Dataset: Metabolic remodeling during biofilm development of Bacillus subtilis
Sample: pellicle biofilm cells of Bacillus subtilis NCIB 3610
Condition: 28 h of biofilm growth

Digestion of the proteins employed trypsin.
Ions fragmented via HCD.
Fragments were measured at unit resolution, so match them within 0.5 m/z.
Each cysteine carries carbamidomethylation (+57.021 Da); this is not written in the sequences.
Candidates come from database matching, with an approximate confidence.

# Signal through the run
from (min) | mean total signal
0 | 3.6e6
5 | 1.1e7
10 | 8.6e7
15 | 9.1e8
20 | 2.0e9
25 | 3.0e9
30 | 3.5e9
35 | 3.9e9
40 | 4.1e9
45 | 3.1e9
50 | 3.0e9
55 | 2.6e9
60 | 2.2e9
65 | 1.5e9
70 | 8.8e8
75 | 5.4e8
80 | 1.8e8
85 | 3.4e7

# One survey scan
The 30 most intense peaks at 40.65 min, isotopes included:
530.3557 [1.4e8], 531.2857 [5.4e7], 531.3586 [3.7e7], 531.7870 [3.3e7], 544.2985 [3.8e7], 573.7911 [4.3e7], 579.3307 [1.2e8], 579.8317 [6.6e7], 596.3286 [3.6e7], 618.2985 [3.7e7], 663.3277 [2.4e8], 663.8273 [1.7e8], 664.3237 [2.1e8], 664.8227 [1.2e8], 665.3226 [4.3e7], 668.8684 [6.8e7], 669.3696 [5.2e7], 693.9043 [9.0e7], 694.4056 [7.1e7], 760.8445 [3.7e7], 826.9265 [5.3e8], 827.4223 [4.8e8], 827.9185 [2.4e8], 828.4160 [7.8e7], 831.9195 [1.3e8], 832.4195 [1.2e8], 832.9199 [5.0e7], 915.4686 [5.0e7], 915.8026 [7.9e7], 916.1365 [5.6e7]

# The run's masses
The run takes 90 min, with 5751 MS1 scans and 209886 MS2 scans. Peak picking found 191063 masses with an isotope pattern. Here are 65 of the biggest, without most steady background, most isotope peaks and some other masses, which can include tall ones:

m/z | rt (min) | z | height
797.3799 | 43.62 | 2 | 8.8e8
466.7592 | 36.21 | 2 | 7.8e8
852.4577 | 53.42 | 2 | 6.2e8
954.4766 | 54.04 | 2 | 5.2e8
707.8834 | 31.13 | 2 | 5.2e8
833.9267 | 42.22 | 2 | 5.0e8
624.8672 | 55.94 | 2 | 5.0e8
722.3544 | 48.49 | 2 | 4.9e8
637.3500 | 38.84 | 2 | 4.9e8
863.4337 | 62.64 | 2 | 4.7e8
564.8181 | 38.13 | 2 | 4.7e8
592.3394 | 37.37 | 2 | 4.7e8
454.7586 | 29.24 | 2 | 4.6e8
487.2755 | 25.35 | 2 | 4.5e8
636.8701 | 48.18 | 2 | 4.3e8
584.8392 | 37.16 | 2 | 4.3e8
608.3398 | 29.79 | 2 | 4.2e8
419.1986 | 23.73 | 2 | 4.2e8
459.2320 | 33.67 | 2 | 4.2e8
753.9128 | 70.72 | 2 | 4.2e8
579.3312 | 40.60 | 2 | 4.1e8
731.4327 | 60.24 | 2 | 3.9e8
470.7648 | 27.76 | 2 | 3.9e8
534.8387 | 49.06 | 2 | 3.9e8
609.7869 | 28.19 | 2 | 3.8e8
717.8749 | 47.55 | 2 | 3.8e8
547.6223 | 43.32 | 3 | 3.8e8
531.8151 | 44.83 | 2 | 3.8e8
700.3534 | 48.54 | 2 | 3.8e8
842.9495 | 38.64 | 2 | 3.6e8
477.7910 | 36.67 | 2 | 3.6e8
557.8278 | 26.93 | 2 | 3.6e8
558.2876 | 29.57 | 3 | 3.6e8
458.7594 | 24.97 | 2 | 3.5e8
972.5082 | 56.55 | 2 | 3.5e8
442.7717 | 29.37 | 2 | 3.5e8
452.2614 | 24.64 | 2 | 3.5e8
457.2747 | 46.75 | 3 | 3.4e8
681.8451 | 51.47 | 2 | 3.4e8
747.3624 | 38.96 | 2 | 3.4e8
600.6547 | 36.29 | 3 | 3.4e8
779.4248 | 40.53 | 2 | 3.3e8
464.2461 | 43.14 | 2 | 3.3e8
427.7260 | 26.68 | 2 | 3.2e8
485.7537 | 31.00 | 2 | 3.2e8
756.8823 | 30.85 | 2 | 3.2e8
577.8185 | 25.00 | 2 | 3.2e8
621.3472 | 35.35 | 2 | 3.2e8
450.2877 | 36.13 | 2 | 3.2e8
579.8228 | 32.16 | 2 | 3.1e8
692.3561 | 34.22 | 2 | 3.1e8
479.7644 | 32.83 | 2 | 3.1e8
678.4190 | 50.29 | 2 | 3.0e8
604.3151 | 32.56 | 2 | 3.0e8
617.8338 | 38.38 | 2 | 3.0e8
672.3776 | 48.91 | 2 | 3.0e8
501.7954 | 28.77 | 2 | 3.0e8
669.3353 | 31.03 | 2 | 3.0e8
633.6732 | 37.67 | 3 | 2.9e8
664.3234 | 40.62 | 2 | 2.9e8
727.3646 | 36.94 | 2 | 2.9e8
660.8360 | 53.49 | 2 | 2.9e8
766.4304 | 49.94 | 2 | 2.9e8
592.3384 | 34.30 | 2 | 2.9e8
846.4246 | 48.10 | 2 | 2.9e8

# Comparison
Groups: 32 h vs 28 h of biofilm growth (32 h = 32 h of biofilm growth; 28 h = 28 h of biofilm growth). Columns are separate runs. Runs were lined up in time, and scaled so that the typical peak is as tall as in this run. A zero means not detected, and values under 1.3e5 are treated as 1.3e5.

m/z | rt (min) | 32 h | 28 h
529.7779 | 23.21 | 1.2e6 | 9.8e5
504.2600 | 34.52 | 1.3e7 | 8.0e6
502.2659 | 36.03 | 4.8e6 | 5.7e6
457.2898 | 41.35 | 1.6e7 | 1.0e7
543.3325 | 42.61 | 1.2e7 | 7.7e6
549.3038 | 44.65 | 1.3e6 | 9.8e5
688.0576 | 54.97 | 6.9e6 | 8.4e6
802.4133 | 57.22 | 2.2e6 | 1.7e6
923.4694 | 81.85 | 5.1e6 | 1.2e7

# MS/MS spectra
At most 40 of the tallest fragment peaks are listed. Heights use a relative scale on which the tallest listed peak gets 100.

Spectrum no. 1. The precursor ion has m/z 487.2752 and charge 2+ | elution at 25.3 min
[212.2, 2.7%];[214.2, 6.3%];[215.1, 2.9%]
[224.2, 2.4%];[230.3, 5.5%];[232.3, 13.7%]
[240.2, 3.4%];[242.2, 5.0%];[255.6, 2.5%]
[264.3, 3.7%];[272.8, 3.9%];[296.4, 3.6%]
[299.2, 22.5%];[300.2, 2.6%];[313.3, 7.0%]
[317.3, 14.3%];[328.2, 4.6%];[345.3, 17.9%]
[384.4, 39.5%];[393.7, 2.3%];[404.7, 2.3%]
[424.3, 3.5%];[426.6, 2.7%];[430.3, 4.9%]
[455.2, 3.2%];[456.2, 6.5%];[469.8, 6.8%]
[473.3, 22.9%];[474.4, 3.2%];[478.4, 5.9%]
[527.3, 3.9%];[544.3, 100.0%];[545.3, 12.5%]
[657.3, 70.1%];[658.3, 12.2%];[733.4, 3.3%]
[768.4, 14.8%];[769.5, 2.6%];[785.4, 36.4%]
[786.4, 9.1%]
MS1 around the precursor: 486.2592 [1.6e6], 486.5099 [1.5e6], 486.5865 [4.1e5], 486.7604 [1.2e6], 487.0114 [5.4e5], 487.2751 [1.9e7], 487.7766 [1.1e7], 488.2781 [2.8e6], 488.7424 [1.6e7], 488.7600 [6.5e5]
Peptide matches:
- STQIAQLGR 99%
Source protein: Chaperonin GroEL (groEL, P28598)
Peaks accounted for:
  232.3 y2 +GR
  345.3 y3 +L
  473.3 y4 +Q
  544.3 y5 +A
  272.8 y5^2+
  657.3 y6 +I
  785.4 y7 +Q
  317.3 b3 +STQ
  430.3 b4 +I
  214.2 y2-18
  328.2 y3-17
  456.2 y4-17
  527.3 y5-17
  768.4 y7-17
  299.2 b3-18
  474.4 y4 isotope
  545.3 y5 isotope
  658.3 y6 isotope
  769.5 y7-17 isotope
  786.4 y7 isotope

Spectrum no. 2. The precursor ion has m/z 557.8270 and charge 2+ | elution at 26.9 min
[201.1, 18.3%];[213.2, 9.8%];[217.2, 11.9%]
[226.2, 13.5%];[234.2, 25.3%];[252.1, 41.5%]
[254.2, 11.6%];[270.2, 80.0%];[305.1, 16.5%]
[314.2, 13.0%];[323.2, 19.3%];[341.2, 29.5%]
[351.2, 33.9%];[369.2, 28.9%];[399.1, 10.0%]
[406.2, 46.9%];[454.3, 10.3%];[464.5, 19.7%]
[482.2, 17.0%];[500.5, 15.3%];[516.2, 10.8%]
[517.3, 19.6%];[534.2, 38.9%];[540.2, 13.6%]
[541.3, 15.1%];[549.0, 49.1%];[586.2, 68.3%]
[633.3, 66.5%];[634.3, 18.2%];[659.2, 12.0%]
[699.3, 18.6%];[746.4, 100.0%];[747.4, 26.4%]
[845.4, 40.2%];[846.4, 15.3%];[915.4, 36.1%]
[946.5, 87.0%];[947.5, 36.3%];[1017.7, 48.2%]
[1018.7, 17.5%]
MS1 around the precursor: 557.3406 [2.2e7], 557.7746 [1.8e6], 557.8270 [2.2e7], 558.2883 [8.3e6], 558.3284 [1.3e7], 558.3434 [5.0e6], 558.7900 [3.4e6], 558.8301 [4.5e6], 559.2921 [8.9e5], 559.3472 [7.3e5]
Peptide matches:
- PATVLVQTASK 99%
Source protein: Phosphocarrier protein HPr (ptsH, P08877)
Peaks accounted for:
  234.2 y2 +SK
  305.1 y3 +A
  406.2 y4 +T
  534.2 y5 +Q
  633.3 y6 +V
  746.4 y7 +L
  845.4 y8 +V
  946.5 y9 +T
  1017.7 y10 +A
  270.2 b3 +PAT
  369.2 b4 +V
  482.2 b5 +L
  217.2 y2-17
  516.2 y5-18
  517.3 y5-17
  500.5 y10-18^2+
  252.1 b3-18
  351.2 b4-18
  341.2 a4
  454.3 a5
  549.0 p-18^2+
  634.3 y6 isotope
  747.4 y7 isotope
  846.4 y8 isotope
  947.5 y9 isotope
  1018.7 y10 isotope

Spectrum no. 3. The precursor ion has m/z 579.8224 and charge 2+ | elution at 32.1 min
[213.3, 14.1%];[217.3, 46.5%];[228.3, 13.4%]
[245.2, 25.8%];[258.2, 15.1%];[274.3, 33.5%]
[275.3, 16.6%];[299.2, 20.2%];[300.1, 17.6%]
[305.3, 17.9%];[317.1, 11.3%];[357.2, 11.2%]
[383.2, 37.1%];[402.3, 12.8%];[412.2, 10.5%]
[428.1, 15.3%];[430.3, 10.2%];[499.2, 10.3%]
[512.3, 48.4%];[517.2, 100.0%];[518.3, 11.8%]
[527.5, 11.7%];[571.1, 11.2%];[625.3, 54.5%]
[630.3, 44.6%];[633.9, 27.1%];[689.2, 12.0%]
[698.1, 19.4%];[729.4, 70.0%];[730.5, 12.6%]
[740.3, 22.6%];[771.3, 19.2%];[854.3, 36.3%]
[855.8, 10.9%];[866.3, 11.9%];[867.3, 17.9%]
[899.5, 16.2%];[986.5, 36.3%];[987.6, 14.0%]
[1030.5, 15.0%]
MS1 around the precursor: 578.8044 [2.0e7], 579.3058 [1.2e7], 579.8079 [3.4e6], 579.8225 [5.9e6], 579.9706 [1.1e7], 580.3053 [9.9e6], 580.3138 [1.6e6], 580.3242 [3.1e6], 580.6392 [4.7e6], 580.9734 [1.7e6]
Peptide matches:
- TASGIVLPDSAK 99%
Source protein: Co-chaperonin GroES (groES, P28599)
Peaks accounted for:
  305.3 y3 +SAK
  517.2 y5 +PD
  630.3 y6 +L
  729.4 y7 +V
  899.5 y9 +GI
  986.5 y10 +S
  317.1 b4
  430.3 b5 +I
  854.3 b9
  499.2 y5-18
  299.2 b4-18
  412.2 b5-18
  402.3 a5
  571.1 p-18^2+
  518.3 y5 isotope
  730.5 y7 isotope
  987.6 y10 isotope

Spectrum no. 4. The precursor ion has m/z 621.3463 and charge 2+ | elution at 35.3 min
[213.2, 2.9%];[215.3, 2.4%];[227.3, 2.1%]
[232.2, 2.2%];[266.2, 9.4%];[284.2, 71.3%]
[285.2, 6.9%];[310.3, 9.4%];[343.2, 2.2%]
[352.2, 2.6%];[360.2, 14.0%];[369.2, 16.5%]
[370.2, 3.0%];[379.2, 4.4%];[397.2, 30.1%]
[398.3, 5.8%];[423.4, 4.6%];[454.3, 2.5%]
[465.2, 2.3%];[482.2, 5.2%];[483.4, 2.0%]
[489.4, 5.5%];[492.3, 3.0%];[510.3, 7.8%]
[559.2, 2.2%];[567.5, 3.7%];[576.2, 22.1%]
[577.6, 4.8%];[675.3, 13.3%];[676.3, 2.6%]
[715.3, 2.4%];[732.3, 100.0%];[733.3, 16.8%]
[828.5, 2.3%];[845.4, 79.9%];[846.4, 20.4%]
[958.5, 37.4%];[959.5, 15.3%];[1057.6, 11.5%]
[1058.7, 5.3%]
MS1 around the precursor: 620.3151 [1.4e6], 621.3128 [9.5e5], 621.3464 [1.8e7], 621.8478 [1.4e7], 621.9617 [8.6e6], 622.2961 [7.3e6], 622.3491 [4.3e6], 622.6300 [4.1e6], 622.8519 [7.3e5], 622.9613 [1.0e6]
Peptide matches:
- SPVILGVSEGAGR 99%
Source protein: Probable fructose-bisphosphate aldolase (fbaA, P13243)
Peaks accounted for:
  232.2 y2 +GR
  360.2 y4 +GA
  576.2 y6 +SE
  675.3 y7 +V
  732.3 y8 +G
  845.4 y9 +L
  423.4 y9^2+
  958.5 y10 +I
  1057.6 y11 +V
  284.2 b3 +SPV
  397.2 b4 +I
  510.3 b5 +L
  343.2 y4-17
  559.2 y6-17
  715.3 y8-17
  828.5 y9-17
  266.2 b3-18
  379.2 b4-18
  492.3 b5-18
  369.2 a4
  482.2 a5
  398.3 b4 isotope
  676.3 y7 isotope
  733.3 y8 isotope
  846.4 y9 isotope
  959.5 y10 isotope
  1058.7 y11 isotope

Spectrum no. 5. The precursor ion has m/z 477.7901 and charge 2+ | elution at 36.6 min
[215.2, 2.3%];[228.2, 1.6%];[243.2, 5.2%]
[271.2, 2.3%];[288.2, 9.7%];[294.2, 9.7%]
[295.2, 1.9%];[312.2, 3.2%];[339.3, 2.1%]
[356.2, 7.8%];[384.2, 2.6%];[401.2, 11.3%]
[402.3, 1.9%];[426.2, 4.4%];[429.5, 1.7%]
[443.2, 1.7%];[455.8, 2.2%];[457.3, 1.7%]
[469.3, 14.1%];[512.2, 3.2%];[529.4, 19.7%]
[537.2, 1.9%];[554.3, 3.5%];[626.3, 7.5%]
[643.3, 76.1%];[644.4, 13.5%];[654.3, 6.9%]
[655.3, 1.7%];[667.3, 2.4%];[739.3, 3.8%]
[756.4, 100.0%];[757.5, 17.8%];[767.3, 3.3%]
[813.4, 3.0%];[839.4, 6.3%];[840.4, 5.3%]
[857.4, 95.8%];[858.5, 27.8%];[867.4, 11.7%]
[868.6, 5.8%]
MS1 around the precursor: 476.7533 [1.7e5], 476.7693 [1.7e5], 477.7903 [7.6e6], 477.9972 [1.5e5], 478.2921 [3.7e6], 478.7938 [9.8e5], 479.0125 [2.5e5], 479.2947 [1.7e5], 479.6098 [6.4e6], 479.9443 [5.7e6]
Peptide matches:
- PTINQLIR 99%
Source protein: Small ribosomal subunit protein uS12 (rpsL, P21472)
Peaks accounted for:
  288.2 y2 +IR
  401.2 y3 +L
  529.4 y4 +Q
  643.3 y5 +N
  756.4 y6 +I
  857.4 y7 +T
  312.2 b3 +PTI
  426.2 b4 +N
  554.3 b5 +Q
  667.3 b6 +L
  271.2 y2-17
  384.2 y3-17
  512.2 y4-17
  626.3 y5-17
  294.2 b3-18
  402.3 y3 isotope
  644.4 y5 isotope
  757.5 y6 isotope
  858.5 y7 isotope

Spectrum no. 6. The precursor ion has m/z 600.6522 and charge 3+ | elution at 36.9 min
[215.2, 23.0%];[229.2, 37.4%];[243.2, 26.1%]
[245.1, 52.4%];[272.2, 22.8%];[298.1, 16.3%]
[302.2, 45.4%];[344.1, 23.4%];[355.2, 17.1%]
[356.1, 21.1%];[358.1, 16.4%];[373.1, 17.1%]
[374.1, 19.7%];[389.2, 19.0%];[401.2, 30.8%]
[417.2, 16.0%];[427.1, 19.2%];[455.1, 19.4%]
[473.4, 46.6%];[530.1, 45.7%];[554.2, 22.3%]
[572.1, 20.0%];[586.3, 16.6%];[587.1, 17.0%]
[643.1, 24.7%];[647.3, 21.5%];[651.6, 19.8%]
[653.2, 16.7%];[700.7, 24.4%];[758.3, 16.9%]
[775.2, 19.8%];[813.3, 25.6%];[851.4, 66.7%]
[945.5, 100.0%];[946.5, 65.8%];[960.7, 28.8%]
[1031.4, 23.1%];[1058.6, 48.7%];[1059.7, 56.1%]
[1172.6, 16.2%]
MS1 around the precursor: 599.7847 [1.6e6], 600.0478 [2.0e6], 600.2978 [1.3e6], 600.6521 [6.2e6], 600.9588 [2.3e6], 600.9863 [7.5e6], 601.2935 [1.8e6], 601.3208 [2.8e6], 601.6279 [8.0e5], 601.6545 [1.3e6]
Peptide matches:
- VGDEVEIIGLQEENKK 99%
Source protein: Elongation factor Tu (tuf, P33166)
Peaks accounted for:
  389.2 y3 +NKK
  647.3 y5 +EE
  945.5 y8 +GLQ
  473.4 y8^2+
  1058.6 y9 +I
  530.1 y9^2+
  586.3 y10^2+ +I
  700.7 y12^2+ +VE
  851.4 y15^2+ +GDE
  272.2 b3 +VGD
  401.2 b4 +E
  758.3 y6-17
  373.1 a4
  946.5 y8 isotope

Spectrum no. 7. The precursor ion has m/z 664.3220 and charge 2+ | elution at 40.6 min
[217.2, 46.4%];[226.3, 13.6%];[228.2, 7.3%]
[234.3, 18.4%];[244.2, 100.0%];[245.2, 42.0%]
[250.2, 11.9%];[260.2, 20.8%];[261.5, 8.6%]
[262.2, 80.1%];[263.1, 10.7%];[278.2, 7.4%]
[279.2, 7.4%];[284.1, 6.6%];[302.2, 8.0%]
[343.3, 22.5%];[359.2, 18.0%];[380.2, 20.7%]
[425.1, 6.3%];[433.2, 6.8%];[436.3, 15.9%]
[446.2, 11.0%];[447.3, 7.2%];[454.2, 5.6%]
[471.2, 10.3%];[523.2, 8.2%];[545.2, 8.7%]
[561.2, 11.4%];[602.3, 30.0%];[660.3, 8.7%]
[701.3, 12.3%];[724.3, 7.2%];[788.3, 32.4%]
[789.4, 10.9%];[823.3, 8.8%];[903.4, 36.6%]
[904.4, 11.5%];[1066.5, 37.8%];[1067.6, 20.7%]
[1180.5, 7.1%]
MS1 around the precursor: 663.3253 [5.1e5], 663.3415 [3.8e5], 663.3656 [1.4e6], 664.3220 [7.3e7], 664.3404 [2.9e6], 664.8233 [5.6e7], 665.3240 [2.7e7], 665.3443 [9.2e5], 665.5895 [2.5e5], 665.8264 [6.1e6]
Peptide matches:
- FNYDSVMQVPK 99%
Source protein: Large ribosomal subunit protein uL5 (rplE, P12877)
Peaks accounted for:
  244.2 y2 +PK
  343.3 y3 +V
  471.2 y4 +Q
  602.3 y5 +M
  701.3 y6 +V
  788.3 y7 +S
  903.4 y8 +D
  1066.5 y9 +Y
  1180.5 y10 +N
  262.2 b2 +FN
  425.1 b3 +Y
  454.2 y4-17
  523.2 b4-17
  234.3 a2
  789.4 y7 isotope
  904.4 y8 isotope
  1067.6 y9 isotope

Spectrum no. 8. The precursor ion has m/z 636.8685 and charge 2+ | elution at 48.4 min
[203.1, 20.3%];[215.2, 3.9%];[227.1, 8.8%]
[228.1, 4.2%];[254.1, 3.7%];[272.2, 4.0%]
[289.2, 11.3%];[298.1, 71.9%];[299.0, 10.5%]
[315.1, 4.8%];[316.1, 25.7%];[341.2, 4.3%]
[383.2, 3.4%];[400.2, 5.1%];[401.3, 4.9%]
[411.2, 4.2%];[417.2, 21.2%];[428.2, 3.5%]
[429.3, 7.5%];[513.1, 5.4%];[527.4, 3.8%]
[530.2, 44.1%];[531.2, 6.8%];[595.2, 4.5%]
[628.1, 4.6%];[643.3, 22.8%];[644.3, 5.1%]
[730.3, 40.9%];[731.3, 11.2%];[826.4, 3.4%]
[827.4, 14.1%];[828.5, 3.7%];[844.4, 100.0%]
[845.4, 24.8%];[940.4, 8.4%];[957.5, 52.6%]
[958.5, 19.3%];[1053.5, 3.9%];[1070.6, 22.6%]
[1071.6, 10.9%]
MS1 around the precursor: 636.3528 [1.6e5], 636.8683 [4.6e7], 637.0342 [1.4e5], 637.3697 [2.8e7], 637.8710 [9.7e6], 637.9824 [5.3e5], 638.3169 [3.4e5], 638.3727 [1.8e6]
Peptide matches:
- TTLLNSILQNR 99%
Source protein: Zinc chaperone YciC (yciC, P94400)
Peaks accounted for:
  289.2 y2 +NR
  417.2 y3 +Q
  530.2 y4 +L
  643.3 y5 +I
  730.3 y6 +S
  844.4 y7 +N
  957.5 y8 +L
  1070.6 y9 +L
  203.1 b2 +TT
  316.1 b3 +L
  429.3 b4 +L
  400.2 y3-17
  826.4 y7-18
  827.4 y7-17
  940.4 y8-17
  1053.5 y9-17
  298.1 b3-18
  411.2 b4-18
  531.2 y4 isotope
  644.3 y5 isotope
  731.3 y6 isotope
  845.4 y7 isotope
  958.5 y8 isotope
  1071.6 y9 isotope

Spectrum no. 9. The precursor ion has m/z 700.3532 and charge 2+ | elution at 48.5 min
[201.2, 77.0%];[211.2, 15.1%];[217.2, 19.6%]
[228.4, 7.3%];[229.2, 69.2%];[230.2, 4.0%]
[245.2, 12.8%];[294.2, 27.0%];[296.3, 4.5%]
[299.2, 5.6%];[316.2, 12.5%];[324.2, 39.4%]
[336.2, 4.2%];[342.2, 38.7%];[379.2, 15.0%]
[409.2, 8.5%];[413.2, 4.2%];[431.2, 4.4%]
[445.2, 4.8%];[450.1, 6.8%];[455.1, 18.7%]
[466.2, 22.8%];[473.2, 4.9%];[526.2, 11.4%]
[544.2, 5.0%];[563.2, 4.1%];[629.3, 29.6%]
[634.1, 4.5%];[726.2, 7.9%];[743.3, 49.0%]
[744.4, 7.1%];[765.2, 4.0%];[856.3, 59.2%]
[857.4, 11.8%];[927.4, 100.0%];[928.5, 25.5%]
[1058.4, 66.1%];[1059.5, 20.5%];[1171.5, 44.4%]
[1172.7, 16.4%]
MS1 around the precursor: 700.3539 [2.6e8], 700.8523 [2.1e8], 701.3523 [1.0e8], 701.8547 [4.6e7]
Peptide matches:
- EVLMALNYGDFK 99%
Source protein: Major biofilm matrix component (tasA, P54507)
Peaks accounted for:
  294.2 y2 +FK
  409.2 y3 +D
  466.2 y4 +G
  629.3 y5 +Y
  743.3 y6 +N
  856.3 y7 +L
  927.4 y8 +A
  1058.4 y9 +M
  1171.5 y10 +L
  229.2 b2 +EV
  342.2 b3 +L
  473.2 b4 +M
  544.2 b5 +A
  726.2 y6-17
  211.2 b2-18
  324.2 b3-18
  455.1 b4-18
  526.2 b5-18
  201.2 a2
  445.2 a4
  744.4 y6 isotope
  857.4 y7 isotope
  928.5 y8 isotope
  1059.5 y9 isotope
  1172.7 y10 isotope

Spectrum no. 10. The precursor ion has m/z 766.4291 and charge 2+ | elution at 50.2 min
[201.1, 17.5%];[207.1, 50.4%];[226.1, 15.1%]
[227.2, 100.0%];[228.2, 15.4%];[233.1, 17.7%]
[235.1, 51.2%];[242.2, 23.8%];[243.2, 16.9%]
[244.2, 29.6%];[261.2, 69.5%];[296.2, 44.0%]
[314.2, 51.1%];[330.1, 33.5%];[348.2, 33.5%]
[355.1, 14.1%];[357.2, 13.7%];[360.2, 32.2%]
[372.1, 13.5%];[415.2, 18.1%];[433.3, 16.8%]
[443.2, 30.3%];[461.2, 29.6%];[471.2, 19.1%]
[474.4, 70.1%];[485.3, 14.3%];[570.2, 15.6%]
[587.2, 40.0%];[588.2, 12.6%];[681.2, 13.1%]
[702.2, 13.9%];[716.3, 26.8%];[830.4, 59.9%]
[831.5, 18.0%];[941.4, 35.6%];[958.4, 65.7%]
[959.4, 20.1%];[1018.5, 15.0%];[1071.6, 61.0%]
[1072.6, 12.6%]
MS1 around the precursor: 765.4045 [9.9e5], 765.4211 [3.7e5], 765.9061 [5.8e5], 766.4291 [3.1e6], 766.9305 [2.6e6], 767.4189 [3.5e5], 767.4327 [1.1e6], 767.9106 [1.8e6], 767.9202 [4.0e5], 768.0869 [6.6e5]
Peptide matches:
- LISFLQNELNVNK 99%
Source protein: Isocitrate dehydrogenase [NADP] (icd, P39126)
Peaks accounted for:
  261.2 y2 +NK
  360.2 y3 +V
  474.4 y4 +N
  587.2 y5 +L
  716.3 y6 +E
  830.4 y7 +N
  958.4 y8 +Q
  1071.6 y9 +L
  227.2 b2 +LI
  314.2 b3 +S
  461.2 b4 +F
  702.2 b6 +LQ
  244.2 y2-17
  570.2 y5-17
  296.2 b3-18
  443.2 b4-18
  433.3 a4
  588.2 y5 isotope
  831.5 y7 isotope
  959.4 y8 isotope
  1072.6 y9 isotope

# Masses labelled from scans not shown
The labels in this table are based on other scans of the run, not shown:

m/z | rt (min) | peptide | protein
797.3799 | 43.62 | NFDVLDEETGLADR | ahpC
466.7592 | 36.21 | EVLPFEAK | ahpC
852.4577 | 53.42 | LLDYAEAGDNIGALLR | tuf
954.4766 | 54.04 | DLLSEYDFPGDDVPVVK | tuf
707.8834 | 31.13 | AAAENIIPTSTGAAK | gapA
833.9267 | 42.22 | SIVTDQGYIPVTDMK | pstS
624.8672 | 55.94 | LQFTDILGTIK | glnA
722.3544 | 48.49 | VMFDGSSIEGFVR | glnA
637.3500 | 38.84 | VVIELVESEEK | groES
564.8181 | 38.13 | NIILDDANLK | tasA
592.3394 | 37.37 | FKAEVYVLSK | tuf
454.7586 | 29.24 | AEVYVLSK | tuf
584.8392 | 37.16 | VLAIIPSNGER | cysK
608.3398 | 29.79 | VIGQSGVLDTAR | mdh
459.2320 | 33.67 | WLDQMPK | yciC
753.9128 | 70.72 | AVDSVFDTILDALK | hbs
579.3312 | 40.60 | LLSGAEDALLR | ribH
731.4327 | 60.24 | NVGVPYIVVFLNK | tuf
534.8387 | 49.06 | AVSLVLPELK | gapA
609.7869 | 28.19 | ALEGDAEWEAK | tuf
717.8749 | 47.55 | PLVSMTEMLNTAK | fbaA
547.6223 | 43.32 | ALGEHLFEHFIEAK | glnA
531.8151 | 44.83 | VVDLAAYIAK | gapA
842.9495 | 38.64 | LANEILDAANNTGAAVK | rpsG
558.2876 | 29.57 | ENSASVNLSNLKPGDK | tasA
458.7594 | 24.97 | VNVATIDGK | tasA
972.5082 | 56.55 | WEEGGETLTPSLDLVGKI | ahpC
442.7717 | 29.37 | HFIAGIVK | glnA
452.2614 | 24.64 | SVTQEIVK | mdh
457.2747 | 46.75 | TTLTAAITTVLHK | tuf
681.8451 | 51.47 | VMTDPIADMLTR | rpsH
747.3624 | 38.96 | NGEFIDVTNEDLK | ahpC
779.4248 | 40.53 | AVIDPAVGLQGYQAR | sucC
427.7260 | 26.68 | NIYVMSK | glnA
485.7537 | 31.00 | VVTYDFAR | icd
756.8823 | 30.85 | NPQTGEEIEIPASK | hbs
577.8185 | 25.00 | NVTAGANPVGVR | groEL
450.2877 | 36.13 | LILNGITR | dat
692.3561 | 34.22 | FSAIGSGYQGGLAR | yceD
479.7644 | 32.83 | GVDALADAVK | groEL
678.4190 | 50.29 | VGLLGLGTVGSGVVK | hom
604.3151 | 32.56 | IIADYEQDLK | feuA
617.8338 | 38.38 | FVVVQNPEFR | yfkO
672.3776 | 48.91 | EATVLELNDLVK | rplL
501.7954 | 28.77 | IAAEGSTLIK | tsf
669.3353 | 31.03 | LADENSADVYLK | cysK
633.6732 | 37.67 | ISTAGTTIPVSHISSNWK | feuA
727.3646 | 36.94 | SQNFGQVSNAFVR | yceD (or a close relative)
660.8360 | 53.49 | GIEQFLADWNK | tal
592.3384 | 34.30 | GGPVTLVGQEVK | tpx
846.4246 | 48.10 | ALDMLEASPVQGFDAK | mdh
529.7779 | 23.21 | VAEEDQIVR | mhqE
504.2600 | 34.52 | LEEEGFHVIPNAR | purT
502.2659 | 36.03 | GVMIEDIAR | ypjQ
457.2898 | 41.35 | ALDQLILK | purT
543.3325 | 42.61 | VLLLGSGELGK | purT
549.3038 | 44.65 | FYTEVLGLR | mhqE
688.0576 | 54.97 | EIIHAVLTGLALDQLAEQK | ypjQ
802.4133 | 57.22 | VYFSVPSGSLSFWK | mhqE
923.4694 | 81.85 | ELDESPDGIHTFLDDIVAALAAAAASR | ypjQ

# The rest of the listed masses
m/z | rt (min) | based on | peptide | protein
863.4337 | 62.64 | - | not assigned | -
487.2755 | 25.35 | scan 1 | STQIAQLGR | groEL
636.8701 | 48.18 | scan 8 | TTLLNSILQNR | yciC
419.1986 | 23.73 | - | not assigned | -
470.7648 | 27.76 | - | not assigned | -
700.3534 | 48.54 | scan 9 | EVLMALNYGDFK | tasA
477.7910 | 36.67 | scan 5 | PTINQLIR | rpsL
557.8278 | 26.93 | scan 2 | PATVLVQTASK | ptsH
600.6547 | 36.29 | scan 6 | VGDEVEIIGLQEENKK | tuf
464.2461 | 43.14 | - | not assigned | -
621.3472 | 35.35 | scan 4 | SPVILGVSEGAGR | fbaA
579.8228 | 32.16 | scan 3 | TASGIVLPDSAK | groES
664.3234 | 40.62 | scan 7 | FNYDSVMQVPK | rplE
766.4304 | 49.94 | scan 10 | LISFLQNELNVNK | icd

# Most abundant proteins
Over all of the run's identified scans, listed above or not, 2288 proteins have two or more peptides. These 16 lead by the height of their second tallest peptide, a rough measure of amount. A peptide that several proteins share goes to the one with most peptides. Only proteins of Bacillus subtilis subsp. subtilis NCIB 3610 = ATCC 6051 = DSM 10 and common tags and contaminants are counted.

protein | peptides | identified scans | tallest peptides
Alkyl hydroperoxide reductase C (ahpC, P80239) | 43 | 749 | 8.8e8 7.8e8 7.7e8
Elongation factor Tu (tuf, P33166) | 98 | 1980 | 6.2e8 5.2e8 4.7e8
Glutamine synthetase (glnA, P12425) | 85 | 843 | 5.0e8 4.9e8 3.8e8
Zinc chaperone YciC (yciC, P94400) | 47 | 606 | 4.3e8 4.2e8 2.8e8
Glyceraldehyde-3-phosphate dehydrogenase 1 (gapA, P09124) | 54 | 533 | 5.2e8 3.9e8 3.8e8
Major biofilm matrix component (tasA, P54507) | 46 | 836 | 4.7e8 3.8e8 3.6e8
Malate dehydrogenase (mdh, P49814) | 40 | 539 | 4.2e8 3.5e8 2.9e8
Chaperonin GroEL (groEL, P28598) | 74 | 1934 | 4.5e8 3.2e8 3.1e8
DNA-binding protein HU 1 (hbs, P08821) | 20 | 252 | 4.2e8 3.2e8 2.1e8
Probable fructose-bisphosphate aldolase (fbaA, P13243) | 39 | 241 | 3.8e8 3.2e8 2.0e8
Co-chaperonin GroES (groES, P28599) | 13 | 70 | 4.9e8 3.1e8 1.8e8
Cysteine synthase (cysK, P37887) | 57 | 565 | 4.3e8 3.0e8 2.7e8
Large ribosomal subunit protein bL12 (rplL, P02394) | 18 | 162 | 3.5e8 3.0e8 2.3e8
Iron-uptake system-binding protein (feuA, P40409) | 56 | 437 | 3.0e8 2.9e8 2.0e8
General stress protein 16U (yceD, P80875) | 20 | 216 | 3.1e8 2.9e8 1.9e8
Isocitrate dehydrogenase [NADP] (icd, P39126) | 57 | 161 | 3.2e8 2.9e8 2.8e8

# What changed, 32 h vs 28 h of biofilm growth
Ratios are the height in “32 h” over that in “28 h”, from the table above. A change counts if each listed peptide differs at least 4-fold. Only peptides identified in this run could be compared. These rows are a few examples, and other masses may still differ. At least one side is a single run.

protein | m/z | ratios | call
Formate-dependent phosphoribosylglycinamide formyltransferase (purT, P39771) | 457.2898, 504.2600, 543.3325 | 1.6, 1.6, 1.6 | no clear difference
Putative ring-cleaving dioxygenase MhqE (mhqE, O34543) | 802.4133, 549.3038, 529.7779 | 1.3, 1.3, 1.2 | no clear difference
Uncharacterized protein YpjQ (ypjQ, P54173) | 923.4694, 688.0576, 502.2659 | 0.42, 0.82, 0.84 | no clear difference

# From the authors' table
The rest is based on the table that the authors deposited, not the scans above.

Protein levels in Bacillus subtilis NCIB 3610 pellicle biofilms from 8 to 32 hours of growth [1-215 of 861]

Bacillus subtilis NCIB 3610, an undomesticated strain that forms robust biofilms, was grown as a pellicle, a floating biofilm at the air–liquid interface, and harvested every four hours from 8 to 32 hours. Whole pellicles were lysed and their proteins measured, giving a view of how the proteome shifts as the community develops from early growth into a mature biofilm. The pellicle holds cells in different states, including matrix producers and cells entering stationary phase, so levels reflect the mixed population.

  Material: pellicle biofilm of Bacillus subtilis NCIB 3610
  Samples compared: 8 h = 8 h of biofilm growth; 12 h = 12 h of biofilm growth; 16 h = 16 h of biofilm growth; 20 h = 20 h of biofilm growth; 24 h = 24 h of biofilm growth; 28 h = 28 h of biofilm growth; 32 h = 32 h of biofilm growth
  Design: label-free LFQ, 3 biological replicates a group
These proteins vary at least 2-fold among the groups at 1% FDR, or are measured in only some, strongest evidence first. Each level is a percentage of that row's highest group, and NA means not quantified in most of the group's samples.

Gene name,Protein,8 h,12 h,16 h,20 h,24 h,28 h,32 h
ntdA,3-oxo-glucose-6-phosphate:glutamate aminotransferase,<1,<1,5,26,62,76,100
yciB,"Putative L,D-transpeptidase YciB",1,65,100,76,69,58,41
ntdB,Kanosamine-6-phosphate phosphatase,<1,<1,5,22,68,68,100
thiD,Hydroxymethylpyrimidine/phosphomethylpyrimidine kinase,2,1,4,29,38,100,96
asnH,Asparagine synthetase [glutamine-hydrolyzing] 2,1,22,72,71,68,79,100
xylA,Xylose isomerase,2,2,5,39,58,100,62
sdpR,Transcriptional repressor SdpR,1,2,33,80,67,100,94
yxbA,Uncharacterized protein YxbA,2,6,41,64,79,100,90
ydhK,Uncharacterized protein YdhK,100,12,4,3,4,<1,3
yurO,Uncharacterized ABC transporter extracellular-binding protein YurO,<1,<1,12,48,89,75,100
lytF,Peptidoglycan endopeptidase LytF,100,42,20,<1,2,4,2
pchR,HTH-type transcriptional regulator PchR,<1,3,59,83,75,92,100
tagC,Putative major teichoic acid biosynthesis protein C,1,NA,5,31,51,100,85
yobO,Putative phage-related protein YobO,4,16,37,45,56,73,100
glcD,Glycolate oxidase subunit GlcD,2,4,25,48,82,96,100
thiG,Thiazole synthase,4,3,8,32,50,100,95
rpmE,Large ribosomal subunit protein bL31,100,26,7,5,3,6,6
yxbB,Uncharacterized protein YxbB,4,12,46,67,72,100,84
ntdC,Glucose-6-phosphate 3-dehydrogenase,<1,<1,6,31,59,77,100
tenI,Thiazole tautomerase,<1,1,2,9,100,28,51
zur,Zinc-specific metallo-regulatory protein,100,39,4,2,2,2,<1
ycgJ,Uncharacterized methyltransferase YcgJ,<1,8,71,100,87,13,24
yxnB,Uncharacterized protein YxnB,1,28,63,51,54,80,100
acoA,"Acetoin:2,6-dichlorophenolindophenol oxidoreductase subunit alpha",3,NA,<1,10,21,63,100
tenA,Aminopyrimidine aminohydrolase,5,5,13,42,74,99,100
lytB,Amidase enhancer,100,20,9,2,4,2,4
pstS,Phosphate-binding protein PstS,3,1,8,17,26,45,100
yrpD,Uncharacterized protein YrpD,<1,6,9,40,100,45,44
estA,Lipase EstA,1,42,19,29,61,100,79
frlD,Fructosamine kinase FrlD,4,2,15,55,97,73,100
comEB,ComE operon protein 2,100,81,21,2,4,2,NA
bpr,Bacillopeptidase F,4,31,34,29,50,70,100
thiO,Glycine oxidase,3,NA,8,47,65,97,100
ykoF,Putative HMP/thiamine-binding protein YkoF,5,5,12,38,51,100,79
znuA,High-affinity zinc uptake system protein ZnuA,1,36,63,88,100,83,83
lytD,Beta-N-acetylglucosaminidase,100,29,3,NA,NA,2,NA
pstB1,Phosphate import ATP-binding protein PstB 1,7,1,5,17,27,50,100
tuaF,Teichuronic acid biosynthesis protein TuaF,1,1,5,10,11,38,100
yjgC,Probable oxidoreductase YjgC,100,14,1,1,2,4,3
yxbC,Uncharacterized protein YxbC,6,19,63,66,74,88,100
epr,Minor extracellular protease Epr,100,4,2,NA,NA,NA,NA
pstB2,Phosphate import ATP-binding protein PstB 2,8,1,9,21,28,60,100
xylB,Xylulose kinase,5,5,9,51,64,100,88
dhaS,Putative aldehyde dehydrogenase DhaS,9,25,78,94,100,87,95
alsS,Acetolactate synthase,2,12,71,100,99,31,49
tuaC,Putative teichuronic acid biosynthesis glycosyltransferase TuaC,NA,<1,3,9,15,34,100
yncM,Uncharacterized protein YncM,NA,2,6,64,100,24,78
srfAC,Surfactin synthase subunit 3,78,100,23,10,8,11,10
ycbJ,Uncharacterized protein YcbJ,10,30,58,92,97,92,100
gamP,PTS system glucosamine-specific EIICBA component,100,53,28,14,13,10,13
dhbA,"2,3-dihydro-2,3-dihydroxybenzoate dehydrogenase",8,61,91,97,100,70,72
yvyC,Uncharacterized protein YvyC,100,15,12,8,7,NA,3
frlB,Fructosamine deglycase FrlB,4,3,19,63,100,63,91
copA,Copper-exporting P-type ATPase,100,7,6,3,4,4,4
thiC,Phosphomethylpyrimidine synthase,4,4,12,53,61,100,88
ycdG,"Probable oligo-1,6-glucosidase 2",100,NA,NA,NA,2,<1,NA
tuaD,UDP-glucose 6-dehydrogenase TuaD,2,2,12,31,40,84,100
catD,Putative oxidoreductase CatD,25,100,43,16,13,12,10
skfC,Sporulation-killing factor biosynthesis protein SkfC,6,13,36,37,53,91,100
yerD,Glutamate synthase large subunit-like protein YerD,100,10,5,1,2,2,4
dhbE,"2,3-dihydroxybenzoate-AMP ligase",10,83,100,90,80,62,54
ybfG,Uncharacterized protein YbfG,6,6,5,13,24,100,80
xkdM,Phage-like element PBSX protein XkdM,6,8,2,7,14,100,87
alsD,Alpha-acetolactate decarboxylase,5,22,87,100,89,39,42
rpmE2,Large ribosomal subunit protein bL31B,3,34,55,90,100,97,75
srfAA,Surfactin synthase subunit 1,92,100,18,12,11,13,12
sufU,Zinc-dependent sulfurtransferase SufU,100,73,20,18,15,9,13
yddJ,Uncharacterized protein YddJ,11,17,50,87,95,85,100
hag,Flagellin,100,33,9,3,6,5,6
racX,Broad specificity amino-acid racemase RacX,12,26,66,90,100,60,87
yyaE,Probable oxidoreductase YyaE,100,53,5,NA,NA,NA,NA
ycbU,Uncharacterized aminotransferase YcbU,13,24,56,67,74,91,100
licB,Lichenan-specific phosphotransferase enzyme IIB component,17,4,12,40,66,59,100
dnaG,DNA primase,100,54,19,7,1,12,13
pyrK,"Dihydroorotate dehydrogenase B (NAD(+)), electron transfer subunit",100,66,22,14,9,9,9
cadA,"Cadmium, zinc and cobalt-transporting ATPase",100,15,7,9,7,4,5
qdoI,"Quercetin 2,3-dioxygenase",3,4,11,29,45,64,100
mcpC,Methyl-accepting chemotaxis protein McpC,100,25,23,14,14,10,12
kduI,4-deoxy-L-threo-5-hexosulose-uronate ketol-isomerase,15,33,66,83,92,97,100
yxkC,Uncharacterized protein YxkC,100,33,45,30,23,13,9
dhbF,Dimodular nonribosomal peptide synthase,10,81,100,82,79,52,51
yvyF,Uncharacterized protein YvyF,100,19,18,5,7,3,8
dhbB,Isochorismatase,13,79,100,100,94,64,57
acoB,"Acetoin:2,6-dichlorophenolindophenol oxidoreductase subunit beta",9,2,3,13,25,74,100
lcfA,Long-chain-fatty-acid--CoA ligase,8,8,22,28,40,55,100
xkdG,Putative prophage capsid protein XkdG,NA,4,NA,7,9,100,94
bslA,Biofilm-surface layer protein A,4,35,11,13,27,73,100
amiN,Amicoumacin kinase,15,34,54,72,87,85,100
srfAB,Surfactin synthase subunit 2,86,100,36,17,16,15,15
gamA,Glucosamine-6-phosphate deaminase 2,100,46,31,27,23,19,14
kduD,2-dehydro-3-deoxy-D-gluconate 5-dehydrogenase,14,29,56,77,100,77,95
xynC,Glucuronoxylanase XynC,2,3,5,45,100,10,55
yfmG,Uncharacterized protein YfmG,3,18,27,38,53,100,83
bacA,Prephenate decarboxylase,14,100,10,7,7,8,7
flhP,Flagellar hook-basal body complex protein FlhP,100,28,15,5,19,NA,4
yoaJ,Expansin-YoaJ,NA,1,6,48,100,13,97
ywzC,UPF0741 protein YwzC,100,12,NA,6,6,6,10
yfkK,UPF0435 protein YfkK,72,7,3,44,100,69,75
cutJ,Copper transport protein CutJ,15,12,23,31,47,82,100
yoaH,Putative methyl-accepting chemotaxis protein YoaH,100,21,19,11,9,4,NA
catE,"Catechol-2,3-dioxygenase",24,100,53,34,25,21,16
yflT,General stress protein 17M,100,2,2,4,7,6,9
dinB,Protein DinB,14,18,24,38,41,100,97
hmoA,Heme-degrading monooxygenase HmoA,15,36,71,84,95,100,90
floA,Flotillin-like protein FloA,18,25,50,75,86,88,100
pbpE,Penicillin-binding protein 4*,18,25,58,78,93,80,100
rapF,Regulatory protein RapF,100,90,16,10,10,10,20
xynB,Beta-xylosidase,6,11,22,75,91,100,98
fer,Ferredoxin,100,15,4,5,4,14,15
ybbK,Uncharacterized protein YbbK,100,34,NA,NA,4,NA,NA
ybbA,Uncharacterized protein YbbA,16,74,100,75,70,64,58
yorB,SPbeta prophage-derived uncharacterized protein YorB,4,6,4,9,11,65,100
ydaF,Putative ribosomal N-acetyltransferase YdaF,19,28,66,83,94,93,100
ydzF,Uncharacterized HTH-type transcriptional regulator YdzF,4,7,22,64,81,100,98
ntdR,NTD biosynthesis operon regulator NtdR,19,47,84,95,100,99,95
srfAD,Surfactin synthase thioesterase subunit,100,80,25,15,17,19,19
udk,Uridine kinase,100,61,30,23,20,16,15
ycgT,Ferredoxin--NADP reductase 1,12,50,94,100,99,64,75
ydeQ,Uncharacterized NAD(P)H oxidoreductase YdeQ,21,100,59,28,23,18,17
yokD,SPbeta prophage-derived aminoglycoside N(3')-acetyltransferase-like protein YokD,15,23,41,54,64,100,98
glxK,Glycerate kinase,15,25,44,67,90,100,88
motA,Motility protein A,100,31,29,18,19,16,10
abf2,Intracellular exo-alpha-L-arabinofuranosidase 2,8,4,18,64,43,55,100
ybfP,Uncharacterized HTH-type transcriptional regulator YbfP,7,10,32,47,55,90,100
ppsB,Plipastatin synthase subunit B,14,84,100,77,67,61,56
pksN,Polyketide synthase PksN,19,100,68,46,36,30,28
csbD,Stress response protein CsbD,100,2,NA,3,3,2,2
ybdZ,Uncharacterized protein YbdZ,8,55,88,100,68,59,65
rpsU,Small ribosomal subunit protein bS21,100,5,11,46,47,51,43
carA,Carbamoyl phosphate synthase arginine-specific small chain,100,51,29,21,20,21,16
yxbD,Uncharacterized protein YxbD,12,37,74,80,92,74,100
mtrA,Methylthioribose transporter,100,50,31,24,23,11,17
tuaH,Putative teichuronic acid biosynthesis glycosyltransferase TuaH,5,2,5,9,15,50,100
lrgA,Antiholin-like protein LrgA,NA,35,58,100,62,9,4
pksM,Polyketide synthase PksM,20,100,70,48,40,32,32
pksL,Polyketide synthase PksL,20,100,74,51,41,34,30
rapC,Regulatory protein RapC,100,78,28,23,22,17,20
fhuD,Iron(3+)-hydroxamate-binding protein FhuD,9,30,64,92,100,55,58
hemAT,Heme-based aerotactic transducer HemAT,100,37,34,20,19,15,13
cutI,Copper-binding protein CutI,12,14,19,27,47,98,100
pgdS,Gamma-DL-glutamyl hydrolase,100,8,6,3,5,3,4
yqgH,Probable ABC transporter permease protein YqgH,2,NA,NA,12,22,42,100
cotG,Spore coat protein G,NA,3,100,94,59,39,50
ycdF,Glucose 1-dehydrogenase 2,100,5,5,5,4,4,9
yvkC,Uncharacterized phosphotransferase YvkC,8,100,76,57,50,45,38
pksJ,Polyketide synthase PksJ,21,100,71,47,38,33,30
bacG,NADPH-dependent reductase BacG,22,29,65,82,93,100,92
cheD,Chemoreceptor glutamine deamidase CheD,100,21,23,7,6,7,NA
ppsD,Plipastatin synthase subunit D,14,93,100,73,55,54,50
rapH,Response regulator aspartate phosphatase H,12,49,80,65,69,100,87
cdd,Cytidine deaminase,100,83,46,23,18,11,19
ybfJ,Uncharacterized protein YbfJ,NA,7,45,76,80,79,100
pnbA,Para-nitrobenzyl esterase,20,47,73,82,85,90,100
yciC,Zinc chaperone YciC,4,27,74,91,90,100,94
fadH,"Probable 2,4-dienoyl-CoA reductase [(2E)-enoyl-CoA-producing]",13,15,21,34,41,44,100
dppA,D-aminopeptidase,12,18,47,62,78,83,100
yfmK,Uncharacterized N-acetyltransferase YfmK,17,32,69,91,98,100,88
ykoD,Putative HMP/thiamine import ATP-binding protein YkoD,9,9,11,69,100,77,63
feuA,Iron-uptake system-binding protein,15,44,68,88,100,72,64
katE,Catalase-2,100,10,8,8,10,9,16
ppsC,Plipastatin synthase subunit C,16,87,100,80,68,63,60
pcp,Pyrrolidone-carboxylate peptidase,18,24,40,68,91,83,100
sumT,Uroporphyrinogen-III C-methyltransferase,100,49,28,24,14,22,10
nfeD1,Membrane protein NfeD1b,14,17,35,59,76,70,100
ptsG,PTS system glucose-specific EIICBA component,14,10,11,13,27,43,100
mdtP,Multidrug transporter protein MdtP,44,89,100,40,26,19,10
dhbC,Isochorismate synthase DhbC,13,99,100,75,62,60,55
xkdK,Phage-like element PBSX protein XkdK,5,14,10,9,13,87,100
moaA,"GTP 3',8-cyclase",100,64,17,5,15,31,50
yoaB,Putative transporter YoaB,100,59,31,24,22,11,7
yclM,Aspartokinase 3,75,100,53,29,24,21,18
albE,Antilisterial bacteriocin subtilosin biosynthesis protein AlbE,28,6,20,25,63,100,90
motB,Motility protein B,100,30,27,17,14,5,7
ppsA,Plipastatin synthase subunit A,20,68,100,86,84,66,60
floT,Flotillin-like protein FloT,15,19,48,82,97,77,100
yokH,SPbeta prophage-derived uncharacterized protein YokH,11,30,65,88,100,90,90
ykuP,Probable flavodoxin 2,11,75,93,90,100,61,64
yflH,Uncharacterized protein YflH,100,NA,3,NA,NA,NA,NA
ydbD,Manganese catalase,100,6,6,10,8,4,11
yrhD,Uncharacterized protein YrhD,16,5,25,63,58,99,100
pksR,Polyketide synthase PksR,20,100,66,41,29,26,27
trpE,Anthranilate synthase component 1,100,62,31,23,17,21,18
yycN,Uncharacterized N-acetyltransferase YycN,17,22,49,71,81,82,100
gspA,General stress protein A,100,5,7,3,5,3,4
pksE,Polyketide biosynthesis protein PksE,25,100,85,60,55,39,42
ltaS1,Lipoteichoic acid synthase 1,77,100,44,21,19,4,10
ppsE,Plipastatin synthase subunit E,14,89,100,66,52,52,50
flgL,Flagellar hook-associated protein 3,100,36,18,9,14,9,9
mutM,Formamidopyrimidine-DNA glycosylase,100,82,34,13,22,25,20
ykuV,Thiol-disulfide oxidoreductase YkuV,25,24,60,72,74,100,92
yvaQ,Putative sensory transducer protein YvaQ,100,24,24,19,19,8,10
iolH,Protein IolH,100,53,25,21,18,26,27
znuC,High-affinity zinc uptake system ATP-binding protein ZnuC,15,30,64,84,81,81,100
pbpA,Penicillin-binding protein 2A,100,41,24,21,23,7,21
purF,Amidophosphoribosyltransferase,100,96,30,23,12,13,12
nhaX,Stress response protein NhaX,100,4,4,6,14,21,29
treA,Trehalose-6-phosphate hydrolase,100,5,NA,5,2,10,10
nusB,Transcription antitermination protein NusB,100,44,39,23,20,15,23
crh,HPr-like protein Crh,36,14,24,53,71,76,100
bsdC,Phenolic acid decarboxylase,9,11,69,100,99,49,95
ylmB,N-formyl-4-amino-5-aminomethyl-2-methylpyrimidine deformylase,15,21,29,45,52,95,100
copZ,Copper chaperone CopZ,100,6,8,18,29,22,28
cheV,Chemotaxis protein CheV,100,36,41,26,24,19,14
yhcG,Uncharacterized ABC transporter ATP-binding protein YhcG,89,100,66,34,11,NA,28
yvgL,Putative ABC transporter substrate-binding lipoprotein YvgL,17,67,79,95,100,85,82
mcpA,Methyl-accepting chemotaxis protein McpA,100,30,37,26,26,14,16
rpsN2,Small ribosomal subunit protein uS14A,11,17,40,81,88,80,100
carB,Carbamoyl phosphate synthase arginine-specific large chain,100,68,40,33,30,31,31
yqfB,Membrane protein YqfB,15,18,39,58,82,66,100
yxeB,Iron(3+)-hydroxamate-binding protein YxeB,18,67,92,100,98,63,54
albF,Putative zinc protease AlbF,23,8,6,14,47,100,75
bacF,Transaminase BacF,22,100,37,21,18,14,14
trhP2,tRNA hydroxylation protein P2,100,63,21,18,12,18,23
yqaC,Uncharacterized protein YqaC,15,19,43,50,64,83,100
trhP1,tRNA hydroxylation protein P1,100,42,7,8,6,12,14

The ntdABC enzymes, which make the antibiotic kanosamine, rise steeply and peak at the last time point. The thiamine-related enzymes ThiD, ThiG and TenA also climb to their highest levels at 28 or 32 hours, while TenI peaks at 20 hours. The cell-wall hydrolases LytF and LytB, the zinc regulator Zur and the zinc-containing ribosomal protein bL31 (rpmE) are highest at 8 hours, consistent with actively growing cells early on. AcoA, a subunit of the acetoin dehydrogenase complex that breaks down acetoin, is barely detected early and rises late.